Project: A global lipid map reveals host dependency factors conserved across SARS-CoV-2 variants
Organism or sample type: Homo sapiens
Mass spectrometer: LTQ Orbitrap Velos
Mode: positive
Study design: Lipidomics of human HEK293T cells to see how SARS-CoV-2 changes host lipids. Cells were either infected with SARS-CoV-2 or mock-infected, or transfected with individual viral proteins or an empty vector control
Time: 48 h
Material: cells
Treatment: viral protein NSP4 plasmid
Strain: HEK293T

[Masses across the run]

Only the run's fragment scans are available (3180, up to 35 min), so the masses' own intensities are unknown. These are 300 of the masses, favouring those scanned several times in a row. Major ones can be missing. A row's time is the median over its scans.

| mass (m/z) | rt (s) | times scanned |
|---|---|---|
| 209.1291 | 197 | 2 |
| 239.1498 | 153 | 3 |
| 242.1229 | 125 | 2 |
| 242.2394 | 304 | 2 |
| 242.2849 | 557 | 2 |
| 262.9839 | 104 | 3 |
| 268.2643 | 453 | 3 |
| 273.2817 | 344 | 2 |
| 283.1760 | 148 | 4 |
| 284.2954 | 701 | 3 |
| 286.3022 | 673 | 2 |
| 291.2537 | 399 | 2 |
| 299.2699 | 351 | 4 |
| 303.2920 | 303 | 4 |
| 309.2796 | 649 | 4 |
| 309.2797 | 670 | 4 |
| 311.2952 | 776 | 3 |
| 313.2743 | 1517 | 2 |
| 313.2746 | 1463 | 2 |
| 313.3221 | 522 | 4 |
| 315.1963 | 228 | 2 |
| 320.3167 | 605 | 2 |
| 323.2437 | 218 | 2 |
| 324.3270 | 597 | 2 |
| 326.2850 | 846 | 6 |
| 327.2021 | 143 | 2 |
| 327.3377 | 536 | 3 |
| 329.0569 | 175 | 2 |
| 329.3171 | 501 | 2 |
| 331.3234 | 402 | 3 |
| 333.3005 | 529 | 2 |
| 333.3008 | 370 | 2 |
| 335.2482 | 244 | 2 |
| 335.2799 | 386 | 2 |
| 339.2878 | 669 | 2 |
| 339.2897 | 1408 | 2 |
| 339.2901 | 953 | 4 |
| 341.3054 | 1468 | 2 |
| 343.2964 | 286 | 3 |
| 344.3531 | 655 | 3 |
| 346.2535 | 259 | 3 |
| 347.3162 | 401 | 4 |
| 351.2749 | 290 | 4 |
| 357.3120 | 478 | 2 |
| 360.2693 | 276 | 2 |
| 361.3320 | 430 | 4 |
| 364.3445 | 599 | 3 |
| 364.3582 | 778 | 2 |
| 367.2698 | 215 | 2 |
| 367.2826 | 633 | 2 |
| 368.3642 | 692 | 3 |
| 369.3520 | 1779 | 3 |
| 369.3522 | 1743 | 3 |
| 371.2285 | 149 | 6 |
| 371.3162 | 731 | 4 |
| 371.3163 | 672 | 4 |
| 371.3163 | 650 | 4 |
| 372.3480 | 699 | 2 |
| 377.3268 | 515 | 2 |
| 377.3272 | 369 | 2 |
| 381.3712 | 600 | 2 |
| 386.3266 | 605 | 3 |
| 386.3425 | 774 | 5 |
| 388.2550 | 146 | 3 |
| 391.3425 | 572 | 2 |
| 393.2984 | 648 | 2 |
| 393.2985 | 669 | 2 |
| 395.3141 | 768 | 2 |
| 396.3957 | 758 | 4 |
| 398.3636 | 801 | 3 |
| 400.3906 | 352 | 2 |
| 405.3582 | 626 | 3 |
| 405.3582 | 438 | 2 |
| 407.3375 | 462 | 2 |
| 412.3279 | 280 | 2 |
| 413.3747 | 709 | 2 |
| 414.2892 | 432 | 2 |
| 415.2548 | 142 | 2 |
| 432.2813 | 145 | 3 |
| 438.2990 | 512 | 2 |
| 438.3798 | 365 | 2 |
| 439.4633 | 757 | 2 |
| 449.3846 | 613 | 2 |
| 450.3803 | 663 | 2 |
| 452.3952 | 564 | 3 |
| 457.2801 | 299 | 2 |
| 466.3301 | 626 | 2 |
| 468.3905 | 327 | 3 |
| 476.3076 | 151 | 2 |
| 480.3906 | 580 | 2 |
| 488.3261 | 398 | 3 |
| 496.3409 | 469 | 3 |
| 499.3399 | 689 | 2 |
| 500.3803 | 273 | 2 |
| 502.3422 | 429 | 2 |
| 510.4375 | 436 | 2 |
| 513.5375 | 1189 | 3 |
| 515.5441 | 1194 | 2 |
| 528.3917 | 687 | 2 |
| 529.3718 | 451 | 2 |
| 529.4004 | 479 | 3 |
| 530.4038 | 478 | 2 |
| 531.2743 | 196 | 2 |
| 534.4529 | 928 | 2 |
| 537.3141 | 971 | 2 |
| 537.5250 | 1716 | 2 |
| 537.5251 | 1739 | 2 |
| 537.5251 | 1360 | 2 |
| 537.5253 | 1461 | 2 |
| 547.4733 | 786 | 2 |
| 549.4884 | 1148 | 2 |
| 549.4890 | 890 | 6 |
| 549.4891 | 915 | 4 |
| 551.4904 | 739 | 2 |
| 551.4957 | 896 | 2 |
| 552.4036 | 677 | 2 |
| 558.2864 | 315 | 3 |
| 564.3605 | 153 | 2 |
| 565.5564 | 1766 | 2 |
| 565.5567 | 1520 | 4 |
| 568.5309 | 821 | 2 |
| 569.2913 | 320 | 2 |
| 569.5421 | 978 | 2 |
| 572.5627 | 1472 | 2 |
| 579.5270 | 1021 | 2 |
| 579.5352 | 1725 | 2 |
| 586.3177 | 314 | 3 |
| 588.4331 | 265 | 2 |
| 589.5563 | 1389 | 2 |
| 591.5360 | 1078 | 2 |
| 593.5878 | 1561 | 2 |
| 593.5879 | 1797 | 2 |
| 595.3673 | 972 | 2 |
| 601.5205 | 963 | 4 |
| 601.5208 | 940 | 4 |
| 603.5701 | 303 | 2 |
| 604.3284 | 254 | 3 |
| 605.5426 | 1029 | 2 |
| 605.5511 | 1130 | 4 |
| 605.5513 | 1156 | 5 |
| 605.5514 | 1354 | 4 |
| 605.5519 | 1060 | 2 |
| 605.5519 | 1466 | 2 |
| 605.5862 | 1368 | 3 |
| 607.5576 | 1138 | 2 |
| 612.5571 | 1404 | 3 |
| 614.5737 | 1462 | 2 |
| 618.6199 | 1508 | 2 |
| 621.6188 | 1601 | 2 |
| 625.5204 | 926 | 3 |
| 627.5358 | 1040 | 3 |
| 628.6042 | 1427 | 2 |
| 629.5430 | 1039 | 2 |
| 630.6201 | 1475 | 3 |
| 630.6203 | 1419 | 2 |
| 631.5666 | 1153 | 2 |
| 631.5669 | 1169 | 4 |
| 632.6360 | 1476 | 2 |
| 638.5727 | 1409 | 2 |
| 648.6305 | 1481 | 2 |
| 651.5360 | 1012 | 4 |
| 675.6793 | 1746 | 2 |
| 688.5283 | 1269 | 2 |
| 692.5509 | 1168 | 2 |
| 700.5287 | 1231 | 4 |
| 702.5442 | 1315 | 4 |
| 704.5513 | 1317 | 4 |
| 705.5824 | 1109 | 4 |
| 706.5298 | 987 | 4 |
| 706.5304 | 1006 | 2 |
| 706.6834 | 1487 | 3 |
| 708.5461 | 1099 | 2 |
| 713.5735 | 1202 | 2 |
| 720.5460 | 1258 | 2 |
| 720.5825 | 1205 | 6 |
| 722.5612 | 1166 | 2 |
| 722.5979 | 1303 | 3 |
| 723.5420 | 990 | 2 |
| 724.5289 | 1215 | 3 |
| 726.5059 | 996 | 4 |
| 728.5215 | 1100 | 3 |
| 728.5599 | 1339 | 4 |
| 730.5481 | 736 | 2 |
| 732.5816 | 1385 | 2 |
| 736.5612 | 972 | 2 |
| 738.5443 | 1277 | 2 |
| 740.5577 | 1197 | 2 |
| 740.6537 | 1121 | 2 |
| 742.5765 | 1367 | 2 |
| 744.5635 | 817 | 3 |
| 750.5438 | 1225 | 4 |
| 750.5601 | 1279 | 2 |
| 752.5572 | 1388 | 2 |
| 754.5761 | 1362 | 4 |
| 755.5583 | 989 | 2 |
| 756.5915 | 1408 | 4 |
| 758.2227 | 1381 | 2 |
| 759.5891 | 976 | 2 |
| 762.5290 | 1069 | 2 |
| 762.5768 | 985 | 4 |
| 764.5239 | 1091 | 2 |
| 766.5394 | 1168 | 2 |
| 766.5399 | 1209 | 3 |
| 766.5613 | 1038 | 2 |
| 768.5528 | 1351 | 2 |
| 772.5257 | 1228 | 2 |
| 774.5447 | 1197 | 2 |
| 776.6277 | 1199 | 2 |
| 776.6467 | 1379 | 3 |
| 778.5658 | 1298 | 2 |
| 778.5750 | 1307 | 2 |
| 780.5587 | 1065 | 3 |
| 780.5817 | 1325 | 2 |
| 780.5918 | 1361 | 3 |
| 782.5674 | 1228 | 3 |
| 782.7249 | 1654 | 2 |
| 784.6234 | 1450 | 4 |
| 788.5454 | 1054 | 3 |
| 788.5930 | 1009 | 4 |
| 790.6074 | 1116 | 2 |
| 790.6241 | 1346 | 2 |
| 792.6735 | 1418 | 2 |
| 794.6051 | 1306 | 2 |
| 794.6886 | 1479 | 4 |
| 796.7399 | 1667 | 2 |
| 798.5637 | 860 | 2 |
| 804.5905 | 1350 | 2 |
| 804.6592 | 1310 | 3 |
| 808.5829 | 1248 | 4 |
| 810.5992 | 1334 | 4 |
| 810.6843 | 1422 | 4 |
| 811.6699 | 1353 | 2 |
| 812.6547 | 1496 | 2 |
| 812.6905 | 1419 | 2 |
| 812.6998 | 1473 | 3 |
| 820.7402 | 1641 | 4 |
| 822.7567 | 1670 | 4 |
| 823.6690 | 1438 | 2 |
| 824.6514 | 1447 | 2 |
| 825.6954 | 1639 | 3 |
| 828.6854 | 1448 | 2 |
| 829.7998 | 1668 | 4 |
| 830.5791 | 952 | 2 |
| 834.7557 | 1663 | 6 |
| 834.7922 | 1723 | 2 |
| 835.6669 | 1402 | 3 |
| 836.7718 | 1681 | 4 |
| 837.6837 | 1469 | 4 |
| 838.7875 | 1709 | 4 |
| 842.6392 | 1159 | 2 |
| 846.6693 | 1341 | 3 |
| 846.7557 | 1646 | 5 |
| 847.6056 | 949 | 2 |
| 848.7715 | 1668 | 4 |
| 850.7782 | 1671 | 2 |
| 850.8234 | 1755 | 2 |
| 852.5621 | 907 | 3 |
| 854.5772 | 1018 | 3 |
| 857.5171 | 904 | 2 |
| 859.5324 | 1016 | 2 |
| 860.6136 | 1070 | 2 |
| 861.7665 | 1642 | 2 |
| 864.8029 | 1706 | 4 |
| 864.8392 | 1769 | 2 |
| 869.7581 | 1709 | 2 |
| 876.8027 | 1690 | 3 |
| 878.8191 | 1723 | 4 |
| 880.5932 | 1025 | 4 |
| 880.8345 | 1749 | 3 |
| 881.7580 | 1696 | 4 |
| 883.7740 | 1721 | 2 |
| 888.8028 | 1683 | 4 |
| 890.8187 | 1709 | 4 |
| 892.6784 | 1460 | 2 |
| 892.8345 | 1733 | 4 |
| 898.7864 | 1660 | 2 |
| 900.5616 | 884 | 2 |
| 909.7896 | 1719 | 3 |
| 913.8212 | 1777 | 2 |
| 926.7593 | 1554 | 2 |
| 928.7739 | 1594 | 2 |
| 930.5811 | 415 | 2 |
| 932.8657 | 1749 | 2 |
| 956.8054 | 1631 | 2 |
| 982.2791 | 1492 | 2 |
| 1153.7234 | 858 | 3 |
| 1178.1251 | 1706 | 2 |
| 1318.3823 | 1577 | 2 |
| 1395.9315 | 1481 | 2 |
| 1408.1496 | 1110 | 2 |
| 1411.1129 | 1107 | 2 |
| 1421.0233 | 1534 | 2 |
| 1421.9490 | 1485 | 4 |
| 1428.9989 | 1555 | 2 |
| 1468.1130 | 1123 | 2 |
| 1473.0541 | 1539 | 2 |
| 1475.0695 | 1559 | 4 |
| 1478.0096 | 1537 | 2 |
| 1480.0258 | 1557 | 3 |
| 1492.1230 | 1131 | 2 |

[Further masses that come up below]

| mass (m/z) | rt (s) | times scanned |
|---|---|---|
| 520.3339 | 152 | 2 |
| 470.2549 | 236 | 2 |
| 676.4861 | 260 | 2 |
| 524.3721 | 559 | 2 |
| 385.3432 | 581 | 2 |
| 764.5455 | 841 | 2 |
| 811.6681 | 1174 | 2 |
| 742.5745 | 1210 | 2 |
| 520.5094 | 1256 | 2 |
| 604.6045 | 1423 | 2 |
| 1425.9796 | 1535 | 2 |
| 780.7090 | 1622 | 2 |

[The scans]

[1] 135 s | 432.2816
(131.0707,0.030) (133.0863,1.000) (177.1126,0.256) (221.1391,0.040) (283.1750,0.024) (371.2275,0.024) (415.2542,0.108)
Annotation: Best structure, with high confidence: Nonaethylene glycol, OCCOCCOCCOCCOCCOCCOCCOCCOCCO (C18H38O10, [M+NH4]+). Class: Organooxygen compounds.
Peak assignments: 133.0863 C6H13O3+ from *CCOCCOCCO | 177.1126 C8H17O4+ from *CCOCCOCCOCCO | 221.1391 C10H21O5+ from *CCOCCOCCOCCOCCO | 415.2542 C18H39O10+ (loss of NH3)
Chance of each structure for C18H38O10 [M+NH4]+: Nonaethylene glycol, OCCOCCOCCOCCOCCOCCOCCOCCOCCO: 0.92 | none of these: 0.08

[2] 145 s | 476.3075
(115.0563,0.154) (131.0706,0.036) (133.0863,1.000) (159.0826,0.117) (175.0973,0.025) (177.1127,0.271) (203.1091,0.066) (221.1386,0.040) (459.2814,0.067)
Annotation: Best structure, with high confidence: decaethylene glycol, OCCOCCOCCOCCOCCOCCOCCOCCOCCOCCO (C20H42O11, [M+NH4]+). Class: Organooxygen compounds.
Peak assignments: 133.0863 C6H13O3+ from *CCOCCOCCO | 177.1127 C8H17O4+ from *CCOCCOCCOCCO | 221.1386 C10H21O5+ from *CCOCCOCCOCCOCCO | 459.2814 C20H43O11+ (loss of NH3)
Chance of each structure for C20H42O11 [M+NH4]+: decaethylene glycol, OCCOCCOCCOCCOCCOCCOCCOCCOCCOCCO: 0.91 | none of these: 0.09

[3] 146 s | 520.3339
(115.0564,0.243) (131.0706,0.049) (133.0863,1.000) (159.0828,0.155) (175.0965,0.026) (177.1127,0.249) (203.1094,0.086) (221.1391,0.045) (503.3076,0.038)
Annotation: Likely undecaethylene glycol, OCCOCCOCCOCCOCCOCCOCCOCCOCCOCCOCCO (C22H46O12, [M+NH4]+). Class: Organooxygen compounds.
Peak assignments: 131.0706 C6H11O3+ | 133.0863 C6H13O3+ from *CCOCCOCCO | 177.1127 C8H17O4+ from *CCOCCOCCOCCO | 221.1391 C10H21O5+ from *CCOCCOCCOCCOCCO
Chance of each structure for C22H46O12 [M+NH4]+: undecaethylene glycol, OCCOCCOCCOCCOCCOCCOCCOCCOCCOCCOCCO: 0.80 | none of these: 0.20

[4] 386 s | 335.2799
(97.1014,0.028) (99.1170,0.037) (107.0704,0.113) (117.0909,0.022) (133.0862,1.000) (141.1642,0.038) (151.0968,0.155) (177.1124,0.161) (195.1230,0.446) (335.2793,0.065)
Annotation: [M+H]+ of C18H38O5; a weak lead is 2-[2-[2-(2-decoxyethoxy)ethoxy]ethoxy]ethanol, CCCCCCCCCCOCCOCCOCCOCCO or something close to it. Class: Organooxygen compounds.
Peak assignments: 107.0704 C4H11O3+ | 151.0968 C6H15O4+ | 195.1230 C8H19O5+ | 335.2793 C18H39O5+ precursor

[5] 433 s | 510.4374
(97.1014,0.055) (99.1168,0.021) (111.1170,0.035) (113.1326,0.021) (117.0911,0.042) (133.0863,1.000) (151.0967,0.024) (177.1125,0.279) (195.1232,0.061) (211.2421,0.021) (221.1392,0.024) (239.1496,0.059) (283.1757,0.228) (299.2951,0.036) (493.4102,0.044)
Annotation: [M+NH4]+ of C27H56O7; a weak lead is CCCCCCCCCCCCCCCOCCOCCOCCOCCOCCOCCO or something close to it. Class: Organooxygen compounds.
Peak assignments: 97.1014 C7H13+ | 117.0911 C6H13O2+ | 195.1232 C8H19O5+ | 239.1496 C10H23O6+ | 283.1757 C12H27O7+ | 493.4102 C27H57O7+ (loss of NH3)
Chance of each structure for C27H56O7 [M+NH4]+: CCCCCCCCCCCCCCCOCCOCCOCCOCCOCCOCCO: 0.27 | none of these: 0.73

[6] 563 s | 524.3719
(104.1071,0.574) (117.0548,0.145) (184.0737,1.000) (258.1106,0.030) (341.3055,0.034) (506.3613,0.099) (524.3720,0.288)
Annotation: Level 3: LPC 18:0 | C26H54NO7P | [M+H]+.
Peak assignments: 104.1071 C5H14NO+ | 117.0548 C5H9O3+ | 184.0737 C5H15NO4P+ | 506.3613 C26H53NO6P+ (loss of H2O) | 524.3720 C26H55NO7P+ precursor

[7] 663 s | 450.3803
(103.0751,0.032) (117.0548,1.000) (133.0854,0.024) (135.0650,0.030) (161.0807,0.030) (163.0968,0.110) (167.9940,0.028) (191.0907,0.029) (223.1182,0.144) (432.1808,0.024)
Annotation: [M+NH4]+ of C24H48O6; a weak lead is methyl 2-[2-[2-(2-pentadecoxyethoxy)ethoxy]ethoxy]acetate, CCCCCCCCCCCCCCCOCCOCCOCCOCC(=O)OC or something close to it.
Peak assignments: 117.0548 C5H9O3+ | 163.0968 C7H15O4+ | 223.1182 C9H19O6+

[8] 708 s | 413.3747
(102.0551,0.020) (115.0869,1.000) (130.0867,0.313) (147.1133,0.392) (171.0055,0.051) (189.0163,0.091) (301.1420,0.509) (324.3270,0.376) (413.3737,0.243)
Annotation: Likely Ornithine-C19:0, CCCCCCCCCCCCCCCCCCC(=O)NC(CCCN)C(=O)O or a close isomer (C24H48N2O3, [M+H]+).
Peak assignments: 115.0869 C5H11N2O+ | 130.0867 C6H12NO2+ | 147.1133 C6H15N2O2+ | 324.3270 C21H42NO+ (loss of C3H7NO2) | 413.3737 C24H49N2O3+ precursor

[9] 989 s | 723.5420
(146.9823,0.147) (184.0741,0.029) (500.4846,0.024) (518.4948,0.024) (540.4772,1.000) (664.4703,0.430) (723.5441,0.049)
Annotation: Lipid SM 34:2;O2 (C39H77N2O6P, [M+Na]+); chains and positions are not fixed.
Peak assignments: 146.9823 C2H5NaO4P+ | 664.4703 C36H68NNaO6P+ (loss of C3H9N) | 723.5441 C39H77N2NaO6P+ precursor

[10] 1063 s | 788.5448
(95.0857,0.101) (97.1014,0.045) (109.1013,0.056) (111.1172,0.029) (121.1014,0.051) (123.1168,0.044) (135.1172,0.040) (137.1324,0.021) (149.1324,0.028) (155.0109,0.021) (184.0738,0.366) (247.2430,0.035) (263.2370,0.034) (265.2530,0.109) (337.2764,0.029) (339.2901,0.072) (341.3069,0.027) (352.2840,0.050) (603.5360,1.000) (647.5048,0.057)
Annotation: Fragments are those of a phosphatidylserine. Mass fits PS 36:2, C42H78NO10P, as [M+H]+.
Peak assignments: 95.0857 C7H11+ | 97.1014 C7H13+ | 109.1013 C8H13+ | 121.1014 C9H13+ | 123.1168 C9H15+ | 135.1172 C10H15+ | 265.2530 C18H33O+ | 339.2901 C21H39O3+ | 603.5360 C39H71O4+

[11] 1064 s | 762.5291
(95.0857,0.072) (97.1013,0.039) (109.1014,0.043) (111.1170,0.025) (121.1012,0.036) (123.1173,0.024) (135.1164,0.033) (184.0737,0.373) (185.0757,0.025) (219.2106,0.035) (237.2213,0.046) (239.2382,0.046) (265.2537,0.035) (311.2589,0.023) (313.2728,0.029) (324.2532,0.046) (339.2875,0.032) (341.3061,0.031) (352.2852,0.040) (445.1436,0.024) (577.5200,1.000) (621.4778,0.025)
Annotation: Level 3: PS 34:1 | C40H76NO10P | [M+H]+. Only the total of carbons and double bonds is known.
Peak assignments: 95.0857 C7H11+ | 109.1014 C8H13+ | 237.2213 C16H29O+ | 239.2382 C16H31O+ | 324.2532 C19H34NO3+ | 577.5200 C37H69O4+

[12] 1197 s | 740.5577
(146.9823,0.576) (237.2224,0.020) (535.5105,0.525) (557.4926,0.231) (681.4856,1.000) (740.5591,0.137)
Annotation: Tentatively the lipid PC O-32:1 (C40H80NO7P, [M+Na]+).
Peak assignments: 146.9823 C2H5NaO4P+ | 535.5105 C35H67O3+ | 681.4856 C37H71NaO7P+ (loss of C3H9N) | 740.5591 C40H80NNaO7P+ precursor

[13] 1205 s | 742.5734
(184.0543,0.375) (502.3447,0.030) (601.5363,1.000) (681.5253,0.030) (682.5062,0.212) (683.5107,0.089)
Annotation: Tentatively the lipid PC O-34:3 (C42H80NO7P, [M+H]+). This scan alone may not settle the call.

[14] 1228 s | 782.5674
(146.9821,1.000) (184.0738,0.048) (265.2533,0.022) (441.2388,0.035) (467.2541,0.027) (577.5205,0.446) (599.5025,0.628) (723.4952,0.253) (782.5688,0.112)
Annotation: Lipid PC 34:1 (C42H82NO8P, [M+Na]+); chains and positions are not fixed.
Peak assignments: 146.9821 C2H5NaO4P+ | 577.5205 C37H69O4+ | 599.5025 C37H68NaO4+ | 723.4952 C39H73NaO8P+ (loss of C3H9N) | 782.5688 C42H82NNaO8P+ precursor

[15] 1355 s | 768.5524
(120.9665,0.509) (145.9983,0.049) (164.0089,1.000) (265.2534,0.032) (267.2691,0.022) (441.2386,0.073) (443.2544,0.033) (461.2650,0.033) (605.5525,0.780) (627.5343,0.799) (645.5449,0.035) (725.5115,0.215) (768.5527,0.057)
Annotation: Lipid PE 36:1 (C41H80NO8P, [M+Na]+); chains and positions are not fixed.
Peak assignments: 145.9983 C2H6NNaO3P+ | 164.0089 C2H8NNaO4P+ | 441.2386 C21H39NaO6P+ | 605.5525 C39H73O4+ | 627.5343 C39H72NaO4+ | 725.5115 C39H75NaO8P+ (loss of C2H5N) | 768.5527 C41H80NNaO8P+ precursor

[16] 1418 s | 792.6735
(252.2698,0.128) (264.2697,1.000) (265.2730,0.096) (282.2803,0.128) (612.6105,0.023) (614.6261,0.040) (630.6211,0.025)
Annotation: Probably HexCer 42:2;O2, C48H91NO8, as [M+H-H2O]+.
Peak assignments: 252.2698 C17H34N+ | 264.2697 C18H34N+ | 282.2803 C18H36NO+ | 614.6261 C42H80NO+

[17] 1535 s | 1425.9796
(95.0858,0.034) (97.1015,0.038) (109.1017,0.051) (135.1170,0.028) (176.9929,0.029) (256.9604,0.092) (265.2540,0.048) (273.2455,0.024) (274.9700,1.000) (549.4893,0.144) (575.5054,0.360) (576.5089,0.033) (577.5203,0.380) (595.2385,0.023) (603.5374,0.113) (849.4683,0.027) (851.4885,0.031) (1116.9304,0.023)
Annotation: Tentatively the lipid CL 68:3 (C77H144O17P2, [M+Na]+).
Peak assignments: 109.1017 C8H13+ | 265.2540 C18H33O+ | 274.9700 C3H10NaO9P2+

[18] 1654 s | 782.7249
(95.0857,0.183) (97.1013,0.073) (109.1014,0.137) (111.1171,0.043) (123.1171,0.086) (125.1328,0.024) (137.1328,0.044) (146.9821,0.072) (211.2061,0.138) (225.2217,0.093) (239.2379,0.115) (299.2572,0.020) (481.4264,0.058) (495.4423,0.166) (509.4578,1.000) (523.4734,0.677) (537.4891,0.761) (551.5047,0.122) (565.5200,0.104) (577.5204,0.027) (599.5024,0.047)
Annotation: [M+NH4]+ of TG 45:0, C48H92O6 (rule-based lipid annotation).
Peak assignments: 95.0857 C7H11+ | 97.1013 C7H13+ | 109.1014 C8H13+ | 111.1171 C8H15+ | 123.1171 C9H15+ | 137.1328 C10H17+ | 211.2061 C14H27O+ | 225.2217 C15H29O+ | 239.2379 C16H31O+ | 481.4264 C30H57O4+ | 495.4423 C31H59O4+ | 509.4578 C32H61O4+ | 523.4734 C33H63O4+ | 537.4891 C34H65O4+ | 551.5047 C35H67O4+ | 565.5200 C36H69O4+

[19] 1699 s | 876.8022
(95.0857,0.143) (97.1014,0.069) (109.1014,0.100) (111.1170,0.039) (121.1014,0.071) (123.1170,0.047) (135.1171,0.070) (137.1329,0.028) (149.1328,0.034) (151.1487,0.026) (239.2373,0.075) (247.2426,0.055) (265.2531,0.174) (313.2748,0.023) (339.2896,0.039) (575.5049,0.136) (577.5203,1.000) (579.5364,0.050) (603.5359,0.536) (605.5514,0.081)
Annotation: Level 3: TG 52:2 | C55H102O6 | [M+NH4]+.
Peak assignments: 95.0857 C7H11+ | 97.1014 C7H13+ | 109.1014 C8H13+ | 121.1014 C9H13+ | 123.1170 C9H15+ | 135.1171 C10H15+ | 239.2373 C16H31O+ | 247.2426 C18H31+ | 265.2531 C18H33O+ | 575.5049 C37H67O4+ | 577.5203 C37H69O4+ | 579.5364 C37H71O4+ | 603.5359 C39H71O4+ | 605.5514 C39H73O4+

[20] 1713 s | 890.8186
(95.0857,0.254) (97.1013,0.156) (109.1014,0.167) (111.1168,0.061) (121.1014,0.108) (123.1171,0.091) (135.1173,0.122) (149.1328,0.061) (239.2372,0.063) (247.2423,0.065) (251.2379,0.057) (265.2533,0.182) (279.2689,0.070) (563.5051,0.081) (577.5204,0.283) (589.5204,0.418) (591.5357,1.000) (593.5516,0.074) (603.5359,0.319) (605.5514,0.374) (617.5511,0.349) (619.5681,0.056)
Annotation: [M+NH4]+ of TG 53:2, C56H104O6 (rule-based lipid annotation).
Peak assignments: 95.0857 C7H11+ | 97.1013 C7H13+ | 109.1014 C8H13+ | 111.1168 C8H15+ | 121.1014 C9H13+ | 123.1171 C9H15+ | 135.1173 C10H15+ | 149.1328 C11H17+ | 239.2372 C16H31O+ | 247.2423 C18H31+ | 251.2379 C17H31O+ | 265.2533 C18H33O+ | 279.2689 C19H35O+ | 563.5051 C36H67O4+ | 577.5204 C37H69O4+ | 589.5204 C38H69O4+ | 591.5357 C38H71O4+ | 593.5516 C38H73O4+ | 603.5359 C39H71O4+ | 605.5514 C39H73O4+ | 617.5511 C40H73O4+ | 619.5681 C40H75O4+

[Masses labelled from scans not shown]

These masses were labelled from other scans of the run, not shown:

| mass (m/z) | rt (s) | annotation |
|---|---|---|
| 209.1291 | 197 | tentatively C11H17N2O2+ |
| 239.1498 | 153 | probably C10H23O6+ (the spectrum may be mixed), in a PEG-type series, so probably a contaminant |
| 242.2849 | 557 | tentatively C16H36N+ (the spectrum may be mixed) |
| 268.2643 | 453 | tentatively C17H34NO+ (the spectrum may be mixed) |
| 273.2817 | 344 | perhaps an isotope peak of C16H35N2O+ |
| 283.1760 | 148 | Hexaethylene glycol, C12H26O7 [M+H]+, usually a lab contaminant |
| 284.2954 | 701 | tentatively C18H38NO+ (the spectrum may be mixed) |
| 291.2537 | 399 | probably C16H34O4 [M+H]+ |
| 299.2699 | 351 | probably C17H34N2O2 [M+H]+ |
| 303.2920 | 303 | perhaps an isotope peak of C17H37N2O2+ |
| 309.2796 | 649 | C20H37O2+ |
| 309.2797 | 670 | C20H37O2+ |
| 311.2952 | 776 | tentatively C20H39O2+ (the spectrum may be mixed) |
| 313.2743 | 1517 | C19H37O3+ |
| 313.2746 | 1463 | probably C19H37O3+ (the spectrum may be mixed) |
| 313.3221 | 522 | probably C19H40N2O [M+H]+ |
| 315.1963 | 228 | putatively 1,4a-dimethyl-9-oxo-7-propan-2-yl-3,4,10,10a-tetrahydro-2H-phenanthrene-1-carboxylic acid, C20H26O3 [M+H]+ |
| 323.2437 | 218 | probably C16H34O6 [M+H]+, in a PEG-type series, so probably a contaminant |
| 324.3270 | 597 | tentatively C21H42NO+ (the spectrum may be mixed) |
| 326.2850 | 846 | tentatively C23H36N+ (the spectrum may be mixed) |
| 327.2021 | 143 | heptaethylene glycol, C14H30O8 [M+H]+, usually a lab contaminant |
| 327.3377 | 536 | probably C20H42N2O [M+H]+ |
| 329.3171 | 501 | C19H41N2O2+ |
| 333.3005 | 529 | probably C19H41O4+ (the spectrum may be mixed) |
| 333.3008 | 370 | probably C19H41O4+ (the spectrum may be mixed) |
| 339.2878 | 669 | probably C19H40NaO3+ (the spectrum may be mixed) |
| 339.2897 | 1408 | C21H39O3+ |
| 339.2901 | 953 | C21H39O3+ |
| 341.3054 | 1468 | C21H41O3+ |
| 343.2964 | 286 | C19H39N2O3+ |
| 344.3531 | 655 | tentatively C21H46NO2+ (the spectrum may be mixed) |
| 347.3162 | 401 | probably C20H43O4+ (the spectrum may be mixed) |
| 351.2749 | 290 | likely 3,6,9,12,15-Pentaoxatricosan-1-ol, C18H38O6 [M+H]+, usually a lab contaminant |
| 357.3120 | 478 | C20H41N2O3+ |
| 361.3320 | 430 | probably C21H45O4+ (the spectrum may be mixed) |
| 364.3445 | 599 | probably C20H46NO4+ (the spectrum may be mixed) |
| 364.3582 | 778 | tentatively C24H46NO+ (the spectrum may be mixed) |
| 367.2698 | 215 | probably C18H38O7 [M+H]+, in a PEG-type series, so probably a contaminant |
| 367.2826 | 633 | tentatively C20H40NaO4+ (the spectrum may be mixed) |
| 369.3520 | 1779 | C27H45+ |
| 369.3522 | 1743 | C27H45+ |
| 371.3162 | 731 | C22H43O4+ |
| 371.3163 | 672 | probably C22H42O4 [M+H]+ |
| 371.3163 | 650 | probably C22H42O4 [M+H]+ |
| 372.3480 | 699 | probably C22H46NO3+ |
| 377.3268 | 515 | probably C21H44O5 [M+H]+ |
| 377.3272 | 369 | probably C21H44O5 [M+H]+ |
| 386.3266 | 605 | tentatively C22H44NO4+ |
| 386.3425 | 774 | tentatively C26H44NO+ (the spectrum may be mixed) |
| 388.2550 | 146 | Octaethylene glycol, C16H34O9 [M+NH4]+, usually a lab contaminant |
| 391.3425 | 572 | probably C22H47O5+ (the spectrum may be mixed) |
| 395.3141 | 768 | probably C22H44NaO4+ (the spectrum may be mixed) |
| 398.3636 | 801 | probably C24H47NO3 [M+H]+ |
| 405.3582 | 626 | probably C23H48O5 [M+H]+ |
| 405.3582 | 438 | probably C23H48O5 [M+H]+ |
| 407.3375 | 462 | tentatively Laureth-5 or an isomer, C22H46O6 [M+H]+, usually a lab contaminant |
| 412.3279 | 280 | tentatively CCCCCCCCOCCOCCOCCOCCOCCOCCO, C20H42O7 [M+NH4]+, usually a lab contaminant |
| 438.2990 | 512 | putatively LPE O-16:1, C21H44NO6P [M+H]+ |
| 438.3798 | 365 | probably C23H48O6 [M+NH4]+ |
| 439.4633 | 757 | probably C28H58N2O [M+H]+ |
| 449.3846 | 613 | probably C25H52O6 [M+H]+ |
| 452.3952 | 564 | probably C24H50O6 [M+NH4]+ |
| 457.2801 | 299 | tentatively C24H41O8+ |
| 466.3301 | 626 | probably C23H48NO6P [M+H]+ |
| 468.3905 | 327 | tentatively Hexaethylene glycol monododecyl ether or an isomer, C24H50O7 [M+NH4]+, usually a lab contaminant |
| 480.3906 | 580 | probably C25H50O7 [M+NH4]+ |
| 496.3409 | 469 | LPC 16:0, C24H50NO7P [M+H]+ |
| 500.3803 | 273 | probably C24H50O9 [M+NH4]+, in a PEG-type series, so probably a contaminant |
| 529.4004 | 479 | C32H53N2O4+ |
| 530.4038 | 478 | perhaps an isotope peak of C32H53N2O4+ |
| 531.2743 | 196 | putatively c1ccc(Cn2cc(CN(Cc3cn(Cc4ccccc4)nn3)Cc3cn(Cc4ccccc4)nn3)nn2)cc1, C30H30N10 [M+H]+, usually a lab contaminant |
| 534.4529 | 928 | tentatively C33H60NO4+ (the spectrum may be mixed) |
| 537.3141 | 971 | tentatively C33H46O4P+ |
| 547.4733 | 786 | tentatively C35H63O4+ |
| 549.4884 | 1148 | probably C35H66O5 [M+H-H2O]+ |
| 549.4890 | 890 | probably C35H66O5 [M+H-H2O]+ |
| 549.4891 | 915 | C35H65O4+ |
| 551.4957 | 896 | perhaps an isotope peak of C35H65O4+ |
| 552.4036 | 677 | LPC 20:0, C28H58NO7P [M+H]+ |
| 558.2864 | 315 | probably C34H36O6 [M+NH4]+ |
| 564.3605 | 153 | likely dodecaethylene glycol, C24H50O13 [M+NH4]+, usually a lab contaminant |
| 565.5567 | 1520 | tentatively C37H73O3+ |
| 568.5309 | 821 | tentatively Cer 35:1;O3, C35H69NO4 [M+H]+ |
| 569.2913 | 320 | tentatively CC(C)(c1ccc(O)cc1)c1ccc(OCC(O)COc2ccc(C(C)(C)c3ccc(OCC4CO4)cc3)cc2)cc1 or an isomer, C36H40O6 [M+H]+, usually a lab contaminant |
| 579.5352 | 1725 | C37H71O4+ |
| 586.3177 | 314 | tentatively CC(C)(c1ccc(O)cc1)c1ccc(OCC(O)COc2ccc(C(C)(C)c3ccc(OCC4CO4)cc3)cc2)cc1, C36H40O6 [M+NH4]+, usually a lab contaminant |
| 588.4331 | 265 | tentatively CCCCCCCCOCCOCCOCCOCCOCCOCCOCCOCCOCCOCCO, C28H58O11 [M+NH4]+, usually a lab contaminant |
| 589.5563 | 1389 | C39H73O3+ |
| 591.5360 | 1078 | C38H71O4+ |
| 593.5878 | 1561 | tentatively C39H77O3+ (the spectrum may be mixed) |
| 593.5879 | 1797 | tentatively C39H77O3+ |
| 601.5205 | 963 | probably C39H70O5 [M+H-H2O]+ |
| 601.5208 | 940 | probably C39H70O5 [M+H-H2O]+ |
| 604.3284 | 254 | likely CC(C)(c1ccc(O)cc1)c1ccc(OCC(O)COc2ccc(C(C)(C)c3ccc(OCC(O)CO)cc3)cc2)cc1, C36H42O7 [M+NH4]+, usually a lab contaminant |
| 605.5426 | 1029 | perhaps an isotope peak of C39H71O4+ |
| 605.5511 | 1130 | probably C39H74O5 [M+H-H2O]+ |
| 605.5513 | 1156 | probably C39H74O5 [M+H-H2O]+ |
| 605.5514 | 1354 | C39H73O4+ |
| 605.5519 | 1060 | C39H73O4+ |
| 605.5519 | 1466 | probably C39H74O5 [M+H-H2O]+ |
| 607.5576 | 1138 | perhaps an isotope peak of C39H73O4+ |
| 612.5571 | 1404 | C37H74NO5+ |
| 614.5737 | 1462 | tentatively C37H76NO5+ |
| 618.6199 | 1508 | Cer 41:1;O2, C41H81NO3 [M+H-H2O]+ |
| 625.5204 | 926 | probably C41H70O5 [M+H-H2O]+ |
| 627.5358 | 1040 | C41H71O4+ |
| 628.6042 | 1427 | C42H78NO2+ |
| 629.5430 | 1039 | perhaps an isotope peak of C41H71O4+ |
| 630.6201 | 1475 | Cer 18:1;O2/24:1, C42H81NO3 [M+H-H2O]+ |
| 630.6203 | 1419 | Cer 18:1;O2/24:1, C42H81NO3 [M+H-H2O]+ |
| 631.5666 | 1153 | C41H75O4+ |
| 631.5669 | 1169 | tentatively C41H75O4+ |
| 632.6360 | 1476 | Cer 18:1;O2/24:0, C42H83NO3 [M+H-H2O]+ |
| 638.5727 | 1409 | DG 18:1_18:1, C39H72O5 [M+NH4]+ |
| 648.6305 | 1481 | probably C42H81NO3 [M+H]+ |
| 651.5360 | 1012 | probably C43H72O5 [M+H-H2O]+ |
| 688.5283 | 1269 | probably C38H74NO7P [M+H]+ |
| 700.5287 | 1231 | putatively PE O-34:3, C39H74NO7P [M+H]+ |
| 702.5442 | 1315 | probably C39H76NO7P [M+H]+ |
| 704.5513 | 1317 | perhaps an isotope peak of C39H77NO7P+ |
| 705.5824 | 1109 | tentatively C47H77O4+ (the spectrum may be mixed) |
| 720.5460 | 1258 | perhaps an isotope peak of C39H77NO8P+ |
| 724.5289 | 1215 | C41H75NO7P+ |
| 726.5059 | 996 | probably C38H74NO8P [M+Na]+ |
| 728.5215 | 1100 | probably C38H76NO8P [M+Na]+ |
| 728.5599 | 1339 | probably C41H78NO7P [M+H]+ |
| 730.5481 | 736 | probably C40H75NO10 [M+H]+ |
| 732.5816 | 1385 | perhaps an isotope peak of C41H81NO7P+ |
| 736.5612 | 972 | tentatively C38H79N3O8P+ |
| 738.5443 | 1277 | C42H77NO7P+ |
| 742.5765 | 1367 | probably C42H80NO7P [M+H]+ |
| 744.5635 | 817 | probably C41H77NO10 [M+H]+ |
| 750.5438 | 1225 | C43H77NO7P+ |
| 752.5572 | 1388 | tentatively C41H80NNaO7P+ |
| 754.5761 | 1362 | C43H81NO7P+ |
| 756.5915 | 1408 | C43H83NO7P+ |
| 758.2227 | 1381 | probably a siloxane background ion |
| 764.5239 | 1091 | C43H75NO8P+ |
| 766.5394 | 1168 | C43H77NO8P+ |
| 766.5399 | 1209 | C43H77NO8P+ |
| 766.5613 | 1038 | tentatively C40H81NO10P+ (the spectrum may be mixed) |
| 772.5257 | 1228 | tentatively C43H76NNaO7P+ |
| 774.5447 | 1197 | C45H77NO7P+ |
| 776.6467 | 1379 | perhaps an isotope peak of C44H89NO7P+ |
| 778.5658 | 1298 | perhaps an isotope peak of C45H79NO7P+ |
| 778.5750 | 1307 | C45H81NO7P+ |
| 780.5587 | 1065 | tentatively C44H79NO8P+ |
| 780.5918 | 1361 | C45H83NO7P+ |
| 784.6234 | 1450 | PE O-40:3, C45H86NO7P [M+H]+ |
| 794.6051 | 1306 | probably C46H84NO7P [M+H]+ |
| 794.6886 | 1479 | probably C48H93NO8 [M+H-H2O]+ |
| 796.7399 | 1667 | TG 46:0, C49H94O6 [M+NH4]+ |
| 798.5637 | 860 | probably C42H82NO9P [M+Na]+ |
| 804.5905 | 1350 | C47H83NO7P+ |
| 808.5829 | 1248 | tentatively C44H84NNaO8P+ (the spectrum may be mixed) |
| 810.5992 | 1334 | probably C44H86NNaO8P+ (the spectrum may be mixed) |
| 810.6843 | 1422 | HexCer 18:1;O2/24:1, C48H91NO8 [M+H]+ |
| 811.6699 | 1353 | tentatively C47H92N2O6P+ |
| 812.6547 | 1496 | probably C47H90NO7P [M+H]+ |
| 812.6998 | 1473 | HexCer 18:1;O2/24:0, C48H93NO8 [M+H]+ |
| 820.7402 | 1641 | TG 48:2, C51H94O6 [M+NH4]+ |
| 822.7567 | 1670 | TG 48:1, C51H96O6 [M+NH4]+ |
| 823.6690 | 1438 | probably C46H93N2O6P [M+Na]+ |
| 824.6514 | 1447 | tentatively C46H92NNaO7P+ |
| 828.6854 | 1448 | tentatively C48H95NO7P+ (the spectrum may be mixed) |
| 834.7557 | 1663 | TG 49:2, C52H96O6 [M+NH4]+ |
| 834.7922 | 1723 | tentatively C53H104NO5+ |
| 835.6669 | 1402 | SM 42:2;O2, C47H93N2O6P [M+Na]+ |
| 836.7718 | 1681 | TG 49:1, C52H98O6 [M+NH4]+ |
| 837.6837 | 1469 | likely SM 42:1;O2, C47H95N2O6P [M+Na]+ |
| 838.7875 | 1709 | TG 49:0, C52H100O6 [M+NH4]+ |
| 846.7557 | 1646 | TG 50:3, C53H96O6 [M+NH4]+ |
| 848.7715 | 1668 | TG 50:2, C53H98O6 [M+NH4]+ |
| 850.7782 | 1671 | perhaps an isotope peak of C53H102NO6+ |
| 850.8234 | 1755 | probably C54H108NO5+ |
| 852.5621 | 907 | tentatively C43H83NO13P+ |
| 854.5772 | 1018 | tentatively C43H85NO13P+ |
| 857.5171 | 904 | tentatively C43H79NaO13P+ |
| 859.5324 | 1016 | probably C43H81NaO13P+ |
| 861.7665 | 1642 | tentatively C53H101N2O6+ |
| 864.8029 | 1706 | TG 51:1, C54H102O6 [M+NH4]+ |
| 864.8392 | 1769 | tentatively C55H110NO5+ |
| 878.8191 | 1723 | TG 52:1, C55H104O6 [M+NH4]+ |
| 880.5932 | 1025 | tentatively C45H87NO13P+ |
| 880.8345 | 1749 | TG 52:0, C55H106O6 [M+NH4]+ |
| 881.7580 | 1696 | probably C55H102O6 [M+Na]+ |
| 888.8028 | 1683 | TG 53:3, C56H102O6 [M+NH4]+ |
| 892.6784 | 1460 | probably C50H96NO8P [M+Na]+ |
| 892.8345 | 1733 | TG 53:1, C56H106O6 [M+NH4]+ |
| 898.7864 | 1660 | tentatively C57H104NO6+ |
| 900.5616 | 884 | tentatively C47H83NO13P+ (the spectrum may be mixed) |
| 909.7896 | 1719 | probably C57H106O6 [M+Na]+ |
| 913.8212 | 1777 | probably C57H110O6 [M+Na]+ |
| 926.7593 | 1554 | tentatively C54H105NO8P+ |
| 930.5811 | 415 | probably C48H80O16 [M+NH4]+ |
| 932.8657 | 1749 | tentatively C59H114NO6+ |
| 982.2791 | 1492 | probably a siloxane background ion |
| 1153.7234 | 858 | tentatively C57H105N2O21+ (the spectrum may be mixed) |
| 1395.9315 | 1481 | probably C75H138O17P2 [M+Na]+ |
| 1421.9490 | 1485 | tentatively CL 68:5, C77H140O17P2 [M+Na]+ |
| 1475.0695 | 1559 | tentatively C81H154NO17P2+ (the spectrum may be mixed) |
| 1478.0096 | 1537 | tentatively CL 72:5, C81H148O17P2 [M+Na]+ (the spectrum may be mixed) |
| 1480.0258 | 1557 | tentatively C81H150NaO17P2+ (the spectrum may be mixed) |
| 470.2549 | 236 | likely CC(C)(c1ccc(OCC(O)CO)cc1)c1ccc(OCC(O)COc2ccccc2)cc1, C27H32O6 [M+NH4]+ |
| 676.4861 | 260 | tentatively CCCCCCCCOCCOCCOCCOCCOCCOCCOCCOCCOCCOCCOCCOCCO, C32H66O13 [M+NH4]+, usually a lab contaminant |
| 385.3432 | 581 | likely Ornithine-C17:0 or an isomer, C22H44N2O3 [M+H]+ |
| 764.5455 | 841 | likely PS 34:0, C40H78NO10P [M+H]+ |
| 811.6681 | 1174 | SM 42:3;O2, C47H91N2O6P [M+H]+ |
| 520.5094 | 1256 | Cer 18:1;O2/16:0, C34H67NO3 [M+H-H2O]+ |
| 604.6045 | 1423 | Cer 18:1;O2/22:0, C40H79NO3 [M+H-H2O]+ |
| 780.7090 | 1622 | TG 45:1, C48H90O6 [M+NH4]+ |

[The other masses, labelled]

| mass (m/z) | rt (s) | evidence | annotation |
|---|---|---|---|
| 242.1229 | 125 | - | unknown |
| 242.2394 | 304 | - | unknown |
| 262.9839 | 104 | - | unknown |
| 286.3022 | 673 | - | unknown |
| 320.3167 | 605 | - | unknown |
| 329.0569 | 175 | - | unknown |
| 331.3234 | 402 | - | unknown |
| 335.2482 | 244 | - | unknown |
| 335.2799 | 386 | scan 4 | tentatively 2-[2-[2-(2-decoxyethoxy)ethoxy]ethoxy]ethanol or an isomer, C18H38O5 [M+H]+, usually a lab contaminant |
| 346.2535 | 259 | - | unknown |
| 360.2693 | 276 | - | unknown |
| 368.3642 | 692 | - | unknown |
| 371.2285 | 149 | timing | probably [M+H]+ of the molecule that gives 388.2550 (Octaethylene glycol), usually a lab contaminant |
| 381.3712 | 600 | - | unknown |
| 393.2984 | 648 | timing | probably [M+Na]+ of the molecule that gives 371.3163 (C22H42O4) |
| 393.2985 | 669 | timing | probably [M+Na]+ of the molecule that gives 371.3163 (C22H42O4) |
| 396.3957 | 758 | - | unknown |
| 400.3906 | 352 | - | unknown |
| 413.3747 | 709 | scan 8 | likely Ornithine-C19:0 or an isomer, C24H48N2O3 [M+H]+ |
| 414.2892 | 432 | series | probably an ethoxylated polymer, in a series with steps of C2H4O |
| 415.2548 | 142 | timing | probably [M+H]+ of the molecule that gives 432.2813 (Nonaethylene glycol), usually a lab contaminant |
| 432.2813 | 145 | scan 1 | Nonaethylene glycol, C18H38O10 [M+NH4]+, usually a lab contaminant |
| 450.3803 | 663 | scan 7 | tentatively methyl 2-[2-[2-(2-pentadecoxyethoxy)ethoxy]ethoxy]acetate or an isomer, C24H48O6 [M+NH4]+, usually a lab contaminant |
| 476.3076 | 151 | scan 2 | decaethylene glycol, C20H42O11 [M+NH4]+, usually a lab contaminant |
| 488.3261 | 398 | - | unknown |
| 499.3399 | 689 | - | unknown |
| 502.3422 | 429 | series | probably an ethoxylated polymer, in a series with steps of C2H4O |
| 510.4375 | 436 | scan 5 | tentatively CCCCCCCCCCCCCCCOCCOCCOCCOCCOCCOCCO or an isomer, C27H56O7 [M+NH4]+, usually a lab contaminant |
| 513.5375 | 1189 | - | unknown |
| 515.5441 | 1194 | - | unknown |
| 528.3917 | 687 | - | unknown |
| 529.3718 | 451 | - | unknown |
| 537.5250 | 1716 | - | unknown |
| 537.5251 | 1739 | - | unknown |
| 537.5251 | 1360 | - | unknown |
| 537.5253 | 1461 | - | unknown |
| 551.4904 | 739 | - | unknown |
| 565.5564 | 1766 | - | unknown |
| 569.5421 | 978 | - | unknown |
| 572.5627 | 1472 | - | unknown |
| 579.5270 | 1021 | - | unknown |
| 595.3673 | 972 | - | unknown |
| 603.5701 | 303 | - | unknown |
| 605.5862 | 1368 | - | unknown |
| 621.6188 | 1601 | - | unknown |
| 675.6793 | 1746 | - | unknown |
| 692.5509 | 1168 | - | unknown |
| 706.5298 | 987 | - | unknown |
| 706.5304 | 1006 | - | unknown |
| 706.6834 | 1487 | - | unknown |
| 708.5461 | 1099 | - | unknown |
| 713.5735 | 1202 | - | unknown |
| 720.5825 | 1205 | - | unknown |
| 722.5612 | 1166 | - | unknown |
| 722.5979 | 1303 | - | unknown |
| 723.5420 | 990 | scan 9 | SM 34:2;O2, C39H77N2O6P [M+Na]+ |
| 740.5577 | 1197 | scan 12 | tentatively PC O-32:1, C40H80NO7P [M+Na]+ |
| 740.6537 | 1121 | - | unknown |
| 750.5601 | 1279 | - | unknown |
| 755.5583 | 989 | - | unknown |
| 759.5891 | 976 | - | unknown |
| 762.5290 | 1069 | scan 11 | PS 34:1, C40H76NO10P [M+H]+ |
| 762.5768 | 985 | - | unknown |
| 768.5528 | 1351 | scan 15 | PE 36:1, C41H80NO8P [M+Na]+ |
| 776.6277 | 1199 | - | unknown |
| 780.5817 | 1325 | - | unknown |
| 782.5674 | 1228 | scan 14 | PC 34:1, C42H82NO8P [M+Na]+ |
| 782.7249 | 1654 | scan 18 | TG 45:0, C48H92O6 [M+NH4]+ |
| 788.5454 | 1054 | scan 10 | PS 36:2, C42H78NO10P [M+H]+ |
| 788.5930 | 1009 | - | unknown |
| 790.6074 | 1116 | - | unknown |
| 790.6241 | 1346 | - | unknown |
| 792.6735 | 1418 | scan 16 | likely HexCer 42:2;O2, C48H91NO8 [M+H-H2O]+ |
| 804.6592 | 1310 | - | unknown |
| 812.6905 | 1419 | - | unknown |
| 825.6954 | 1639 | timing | probably [M+Na]+ of the molecule that gives 820.7402 (TG 48:2) |
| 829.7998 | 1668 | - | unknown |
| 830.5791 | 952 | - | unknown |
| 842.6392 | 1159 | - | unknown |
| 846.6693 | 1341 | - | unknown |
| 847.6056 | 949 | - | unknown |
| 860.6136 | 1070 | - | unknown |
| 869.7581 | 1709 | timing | probably [M+Na]+ of the molecule that gives 864.8029 (TG 51:1) |
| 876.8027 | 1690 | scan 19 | TG 52:2, C55H102O6 [M+NH4]+ |
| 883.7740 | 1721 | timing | probably [M+Na]+ of the molecule that gives 878.8191 (TG 52:1) |
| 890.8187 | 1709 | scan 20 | TG 53:2, C56H104O6 [M+NH4]+ |
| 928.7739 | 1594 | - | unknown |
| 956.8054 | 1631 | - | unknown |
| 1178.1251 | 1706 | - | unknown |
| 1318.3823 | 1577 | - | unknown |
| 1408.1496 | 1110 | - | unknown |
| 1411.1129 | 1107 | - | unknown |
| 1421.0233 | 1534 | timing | probably [M+NH4]+ of the molecule that gives 1425.9796 (tentatively CL 68:3) |
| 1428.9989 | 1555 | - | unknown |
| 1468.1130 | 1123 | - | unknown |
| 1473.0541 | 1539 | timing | probably [M+NH4]+ of the molecule that gives 1478.0096 (tentatively CL 72:5) |
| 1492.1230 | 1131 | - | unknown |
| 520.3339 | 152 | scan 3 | likely undecaethylene glycol, C22H46O12 [M+NH4]+, usually a lab contaminant |
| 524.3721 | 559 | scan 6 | LPC 18:0, C26H54NO7P [M+H]+ |
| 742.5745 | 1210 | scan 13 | tentatively PC O-34:3, C42H80NO7P [M+H]+ |
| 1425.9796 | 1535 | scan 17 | tentatively CL 68:3, C77H144O17P2 [M+Na]+ |

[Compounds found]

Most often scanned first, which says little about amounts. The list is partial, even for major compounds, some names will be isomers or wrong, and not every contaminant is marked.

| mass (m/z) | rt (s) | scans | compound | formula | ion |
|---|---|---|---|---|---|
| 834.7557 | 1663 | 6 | TG 49:2 | C52H96O6 | [M+NH4]+ |
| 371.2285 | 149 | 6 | Octaethylene glycol, usually a lab contaminant | C16H34O9 | probably [M+H]+ |
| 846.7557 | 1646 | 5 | TG 50:3 | C53H96O6 | [M+NH4]+ |
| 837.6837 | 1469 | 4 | likely SM 42:1;O2 | C47H95N2O6P | [M+Na]+ |
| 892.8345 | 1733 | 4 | TG 53:1 | C56H106O6 | [M+NH4]+ |
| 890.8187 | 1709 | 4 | TG 53:2 | C56H104O6 | [M+NH4]+ |
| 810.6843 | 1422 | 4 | HexCer 18:1;O2/24:1 | C48H91NO8 | [M+H]+ |
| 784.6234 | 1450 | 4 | PE O-40:3 | C45H86NO7P | [M+H]+ |
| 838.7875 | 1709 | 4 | TG 49:0 | C52H100O6 | [M+NH4]+ |
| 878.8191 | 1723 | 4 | TG 52:1 | C55H104O6 | [M+NH4]+ |
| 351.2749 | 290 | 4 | likely 3,6,9,12,15-Pentaoxatricosan-1-ol, usually a lab contaminant | C18H38O6 | [M+H]+ |
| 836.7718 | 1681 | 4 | TG 49:1 | C52H98O6 | [M+NH4]+ |
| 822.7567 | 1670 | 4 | TG 48:1 | C51H96O6 | [M+NH4]+ |
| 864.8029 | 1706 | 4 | TG 51:1 | C54H102O6 | [M+NH4]+ |
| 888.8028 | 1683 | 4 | TG 53:3 | C56H102O6 | [M+NH4]+ |
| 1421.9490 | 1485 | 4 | tentatively CL 68:5 | C77H140O17P2 | [M+Na]+ |
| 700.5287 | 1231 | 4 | putatively PE O-34:3 | C39H74NO7P | [M+H]+ |
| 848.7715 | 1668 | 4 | TG 50:2 | C53H98O6 | [M+NH4]+ |
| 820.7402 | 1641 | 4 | TG 48:2 | C51H94O6 | [M+NH4]+ |
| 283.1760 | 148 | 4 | Hexaethylene glycol, usually a lab contaminant | C12H26O7 | [M+H]+ |
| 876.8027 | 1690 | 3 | TG 52:2 | C55H102O6 | [M+NH4]+ |
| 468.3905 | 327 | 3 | tentatively Hexaethylene glycol monododecyl ether or an isomer, usually a lab contaminant | C24H50O7 | [M+NH4]+ |
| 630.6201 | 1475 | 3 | Cer 18:1;O2/24:1 | C42H81NO3 | [M+H-H2O]+ |
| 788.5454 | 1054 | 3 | PS 36:2 | C42H78NO10P | [M+H]+ |
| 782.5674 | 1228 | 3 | PC 34:1 | C42H82NO8P | [M+Na]+ |
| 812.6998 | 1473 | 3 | HexCer 18:1;O2/24:0 | C48H93NO8 | [M+H]+ |
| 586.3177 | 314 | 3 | tentatively CC(C)(c1ccc(O)cc1)c1ccc(OCC(O)COc2ccc(C(C)(C)c3ccc(OCC4CO4)cc3)cc2)cc1, usually a lab contaminant | C36H40O6 | [M+NH4]+ |
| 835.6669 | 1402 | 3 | SM 42:2;O2 | C47H93N2O6P | [M+Na]+ |
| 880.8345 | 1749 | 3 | TG 52:0 | C55H106O6 | [M+NH4]+ |
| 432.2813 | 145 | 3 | Nonaethylene glycol, usually a lab contaminant | C18H38O10 | [M+NH4]+ |
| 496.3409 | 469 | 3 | LPC 16:0 | C24H50NO7P | [M+H]+ |
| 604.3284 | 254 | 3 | likely CC(C)(c1ccc(O)cc1)c1ccc(OCC(O)COc2ccc(C(C)(C)c3ccc(OCC(O)CO)cc3)cc2)cc1, usually a lab contaminant | C36H42O7 | [M+NH4]+ |
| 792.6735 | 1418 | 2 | likely HexCer 42:2;O2 | C48H91NO8 | [M+H-H2O]+ |
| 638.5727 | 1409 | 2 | DG 18:1_18:1 | C39H72O5 | [M+NH4]+ |
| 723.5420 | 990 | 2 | SM 34:2;O2 | C39H77N2O6P | [M+Na]+ |
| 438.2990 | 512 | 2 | putatively LPE O-16:1 | C21H44NO6P | [M+H]+ |
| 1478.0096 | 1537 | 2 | tentatively CL 72:5 (the spectrum may be mixed) | C81H148O17P2 | [M+Na]+ |
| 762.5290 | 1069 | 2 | PS 34:1 | C40H76NO10P | [M+H]+ |
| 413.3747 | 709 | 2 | likely Ornithine-C19:0 or an isomer | C24H48N2O3 | [M+H]+ |
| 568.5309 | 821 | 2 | tentatively Cer 35:1;O3 | C35H69NO4 | [M+H]+ |
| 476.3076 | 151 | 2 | decaethylene glycol, usually a lab contaminant | C20H42O11 | [M+NH4]+ |
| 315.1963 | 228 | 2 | putatively 1,4a-dimethyl-9-oxo-7-propan-2-yl-3,4,10,10a-tetrahydro-2H-phenanthrene-1-carboxylic acid | C20H26O3 | [M+H]+ |
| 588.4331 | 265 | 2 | tentatively CCCCCCCCOCCOCCOCCOCCOCCOCCOCCOCCOCCOCCO, usually a lab contaminant | C28H58O11 | [M+NH4]+ |
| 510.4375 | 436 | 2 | tentatively CCCCCCCCCCCCCCCOCCOCCOCCOCCOCCOCCO or an isomer, usually a lab contaminant | C27H56O7 | [M+NH4]+ |
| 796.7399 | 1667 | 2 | TG 46:0 | C49H94O6 | [M+NH4]+ |
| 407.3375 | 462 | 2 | tentatively Laureth-5 or an isomer, usually a lab contaminant | C22H46O6 | [M+H]+ |
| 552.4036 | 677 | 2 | LPC 20:0 | C28H58NO7P | [M+H]+ |
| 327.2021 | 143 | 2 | heptaethylene glycol, usually a lab contaminant | C14H30O8 | [M+H]+ |
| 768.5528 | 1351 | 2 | PE 36:1 | C41H80NO8P | [M+Na]+ |
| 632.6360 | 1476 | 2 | Cer 18:1;O2/24:0 | C42H83NO3 | [M+H-H2O]+ |
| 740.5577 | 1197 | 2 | tentatively PC O-32:1 | C40H80NO7P | [M+Na]+ |
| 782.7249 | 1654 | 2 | TG 45:0 | C48H92O6 | [M+NH4]+ |
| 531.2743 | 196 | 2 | putatively c1ccc(Cn2cc(CN(Cc3cn(Cc4ccccc4)nn3)Cc3cn(Cc4ccccc4)nn3)nn2)cc1, usually a lab contaminant | C30H30N10 | [M+H]+ |
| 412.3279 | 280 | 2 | tentatively CCCCCCCCOCCOCCOCCOCCOCCOCCO, usually a lab contaminant | C20H42O7 | [M+NH4]+ |
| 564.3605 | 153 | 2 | likely dodecaethylene glycol, usually a lab contaminant | C24H50O13 | [M+NH4]+ |
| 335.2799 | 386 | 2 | tentatively 2-[2-[2-(2-decoxyethoxy)ethoxy]ethoxy]ethanol or an isomer, usually a lab contaminant | C18H38O5 | [M+H]+ |
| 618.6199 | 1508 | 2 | Cer 41:1;O2 | C41H81NO3 | [M+H-H2O]+ |
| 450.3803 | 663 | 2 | tentatively methyl 2-[2-[2-(2-pentadecoxyethoxy)ethoxy]ethoxy]acetate or an isomer, usually a lab contaminant | C24H48O6 | [M+NH4]+ |
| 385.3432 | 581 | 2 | likely Ornithine-C17:0 or an isomer | C22H44N2O3 | [M+H]+ |
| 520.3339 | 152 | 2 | likely undecaethylene glycol, usually a lab contaminant | C22H46O12 | [M+NH4]+ |
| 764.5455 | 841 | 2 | likely PS 34:0 | C40H78NO10P | [M+H]+ |
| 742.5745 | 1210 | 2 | tentatively PC O-34:3 | C42H80NO7P | [M+H]+ |
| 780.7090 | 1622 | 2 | TG 45:1 | C48H90O6 | [M+NH4]+ |
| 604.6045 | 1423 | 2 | Cer 18:1;O2/22:0 | C40H79NO3 | [M+H-H2O]+ |
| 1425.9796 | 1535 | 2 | tentatively CL 68:3 | C77H144O17P2 | [M+Na]+ |
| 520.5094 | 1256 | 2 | Cer 18:1;O2/16:0 | C34H67NO3 | [M+H-H2O]+ |
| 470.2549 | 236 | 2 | likely CC(C)(c1ccc(OCC(O)CO)cc1)c1ccc(OCC(O)COc2ccccc2)cc1 | C27H32O6 | [M+NH4]+ |
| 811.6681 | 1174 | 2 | SM 42:3;O2 | C47H91N2O6P | [M+H]+ |
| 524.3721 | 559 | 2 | LPC 18:0 | C26H54NO7P | [M+H]+ |
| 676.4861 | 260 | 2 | tentatively CCCCCCCCOCCOCCOCCOCCOCCOCCOCCOCCOCCOCCOCCOCCO, usually a lab contaminant | C32H66O13 | [M+NH4]+ |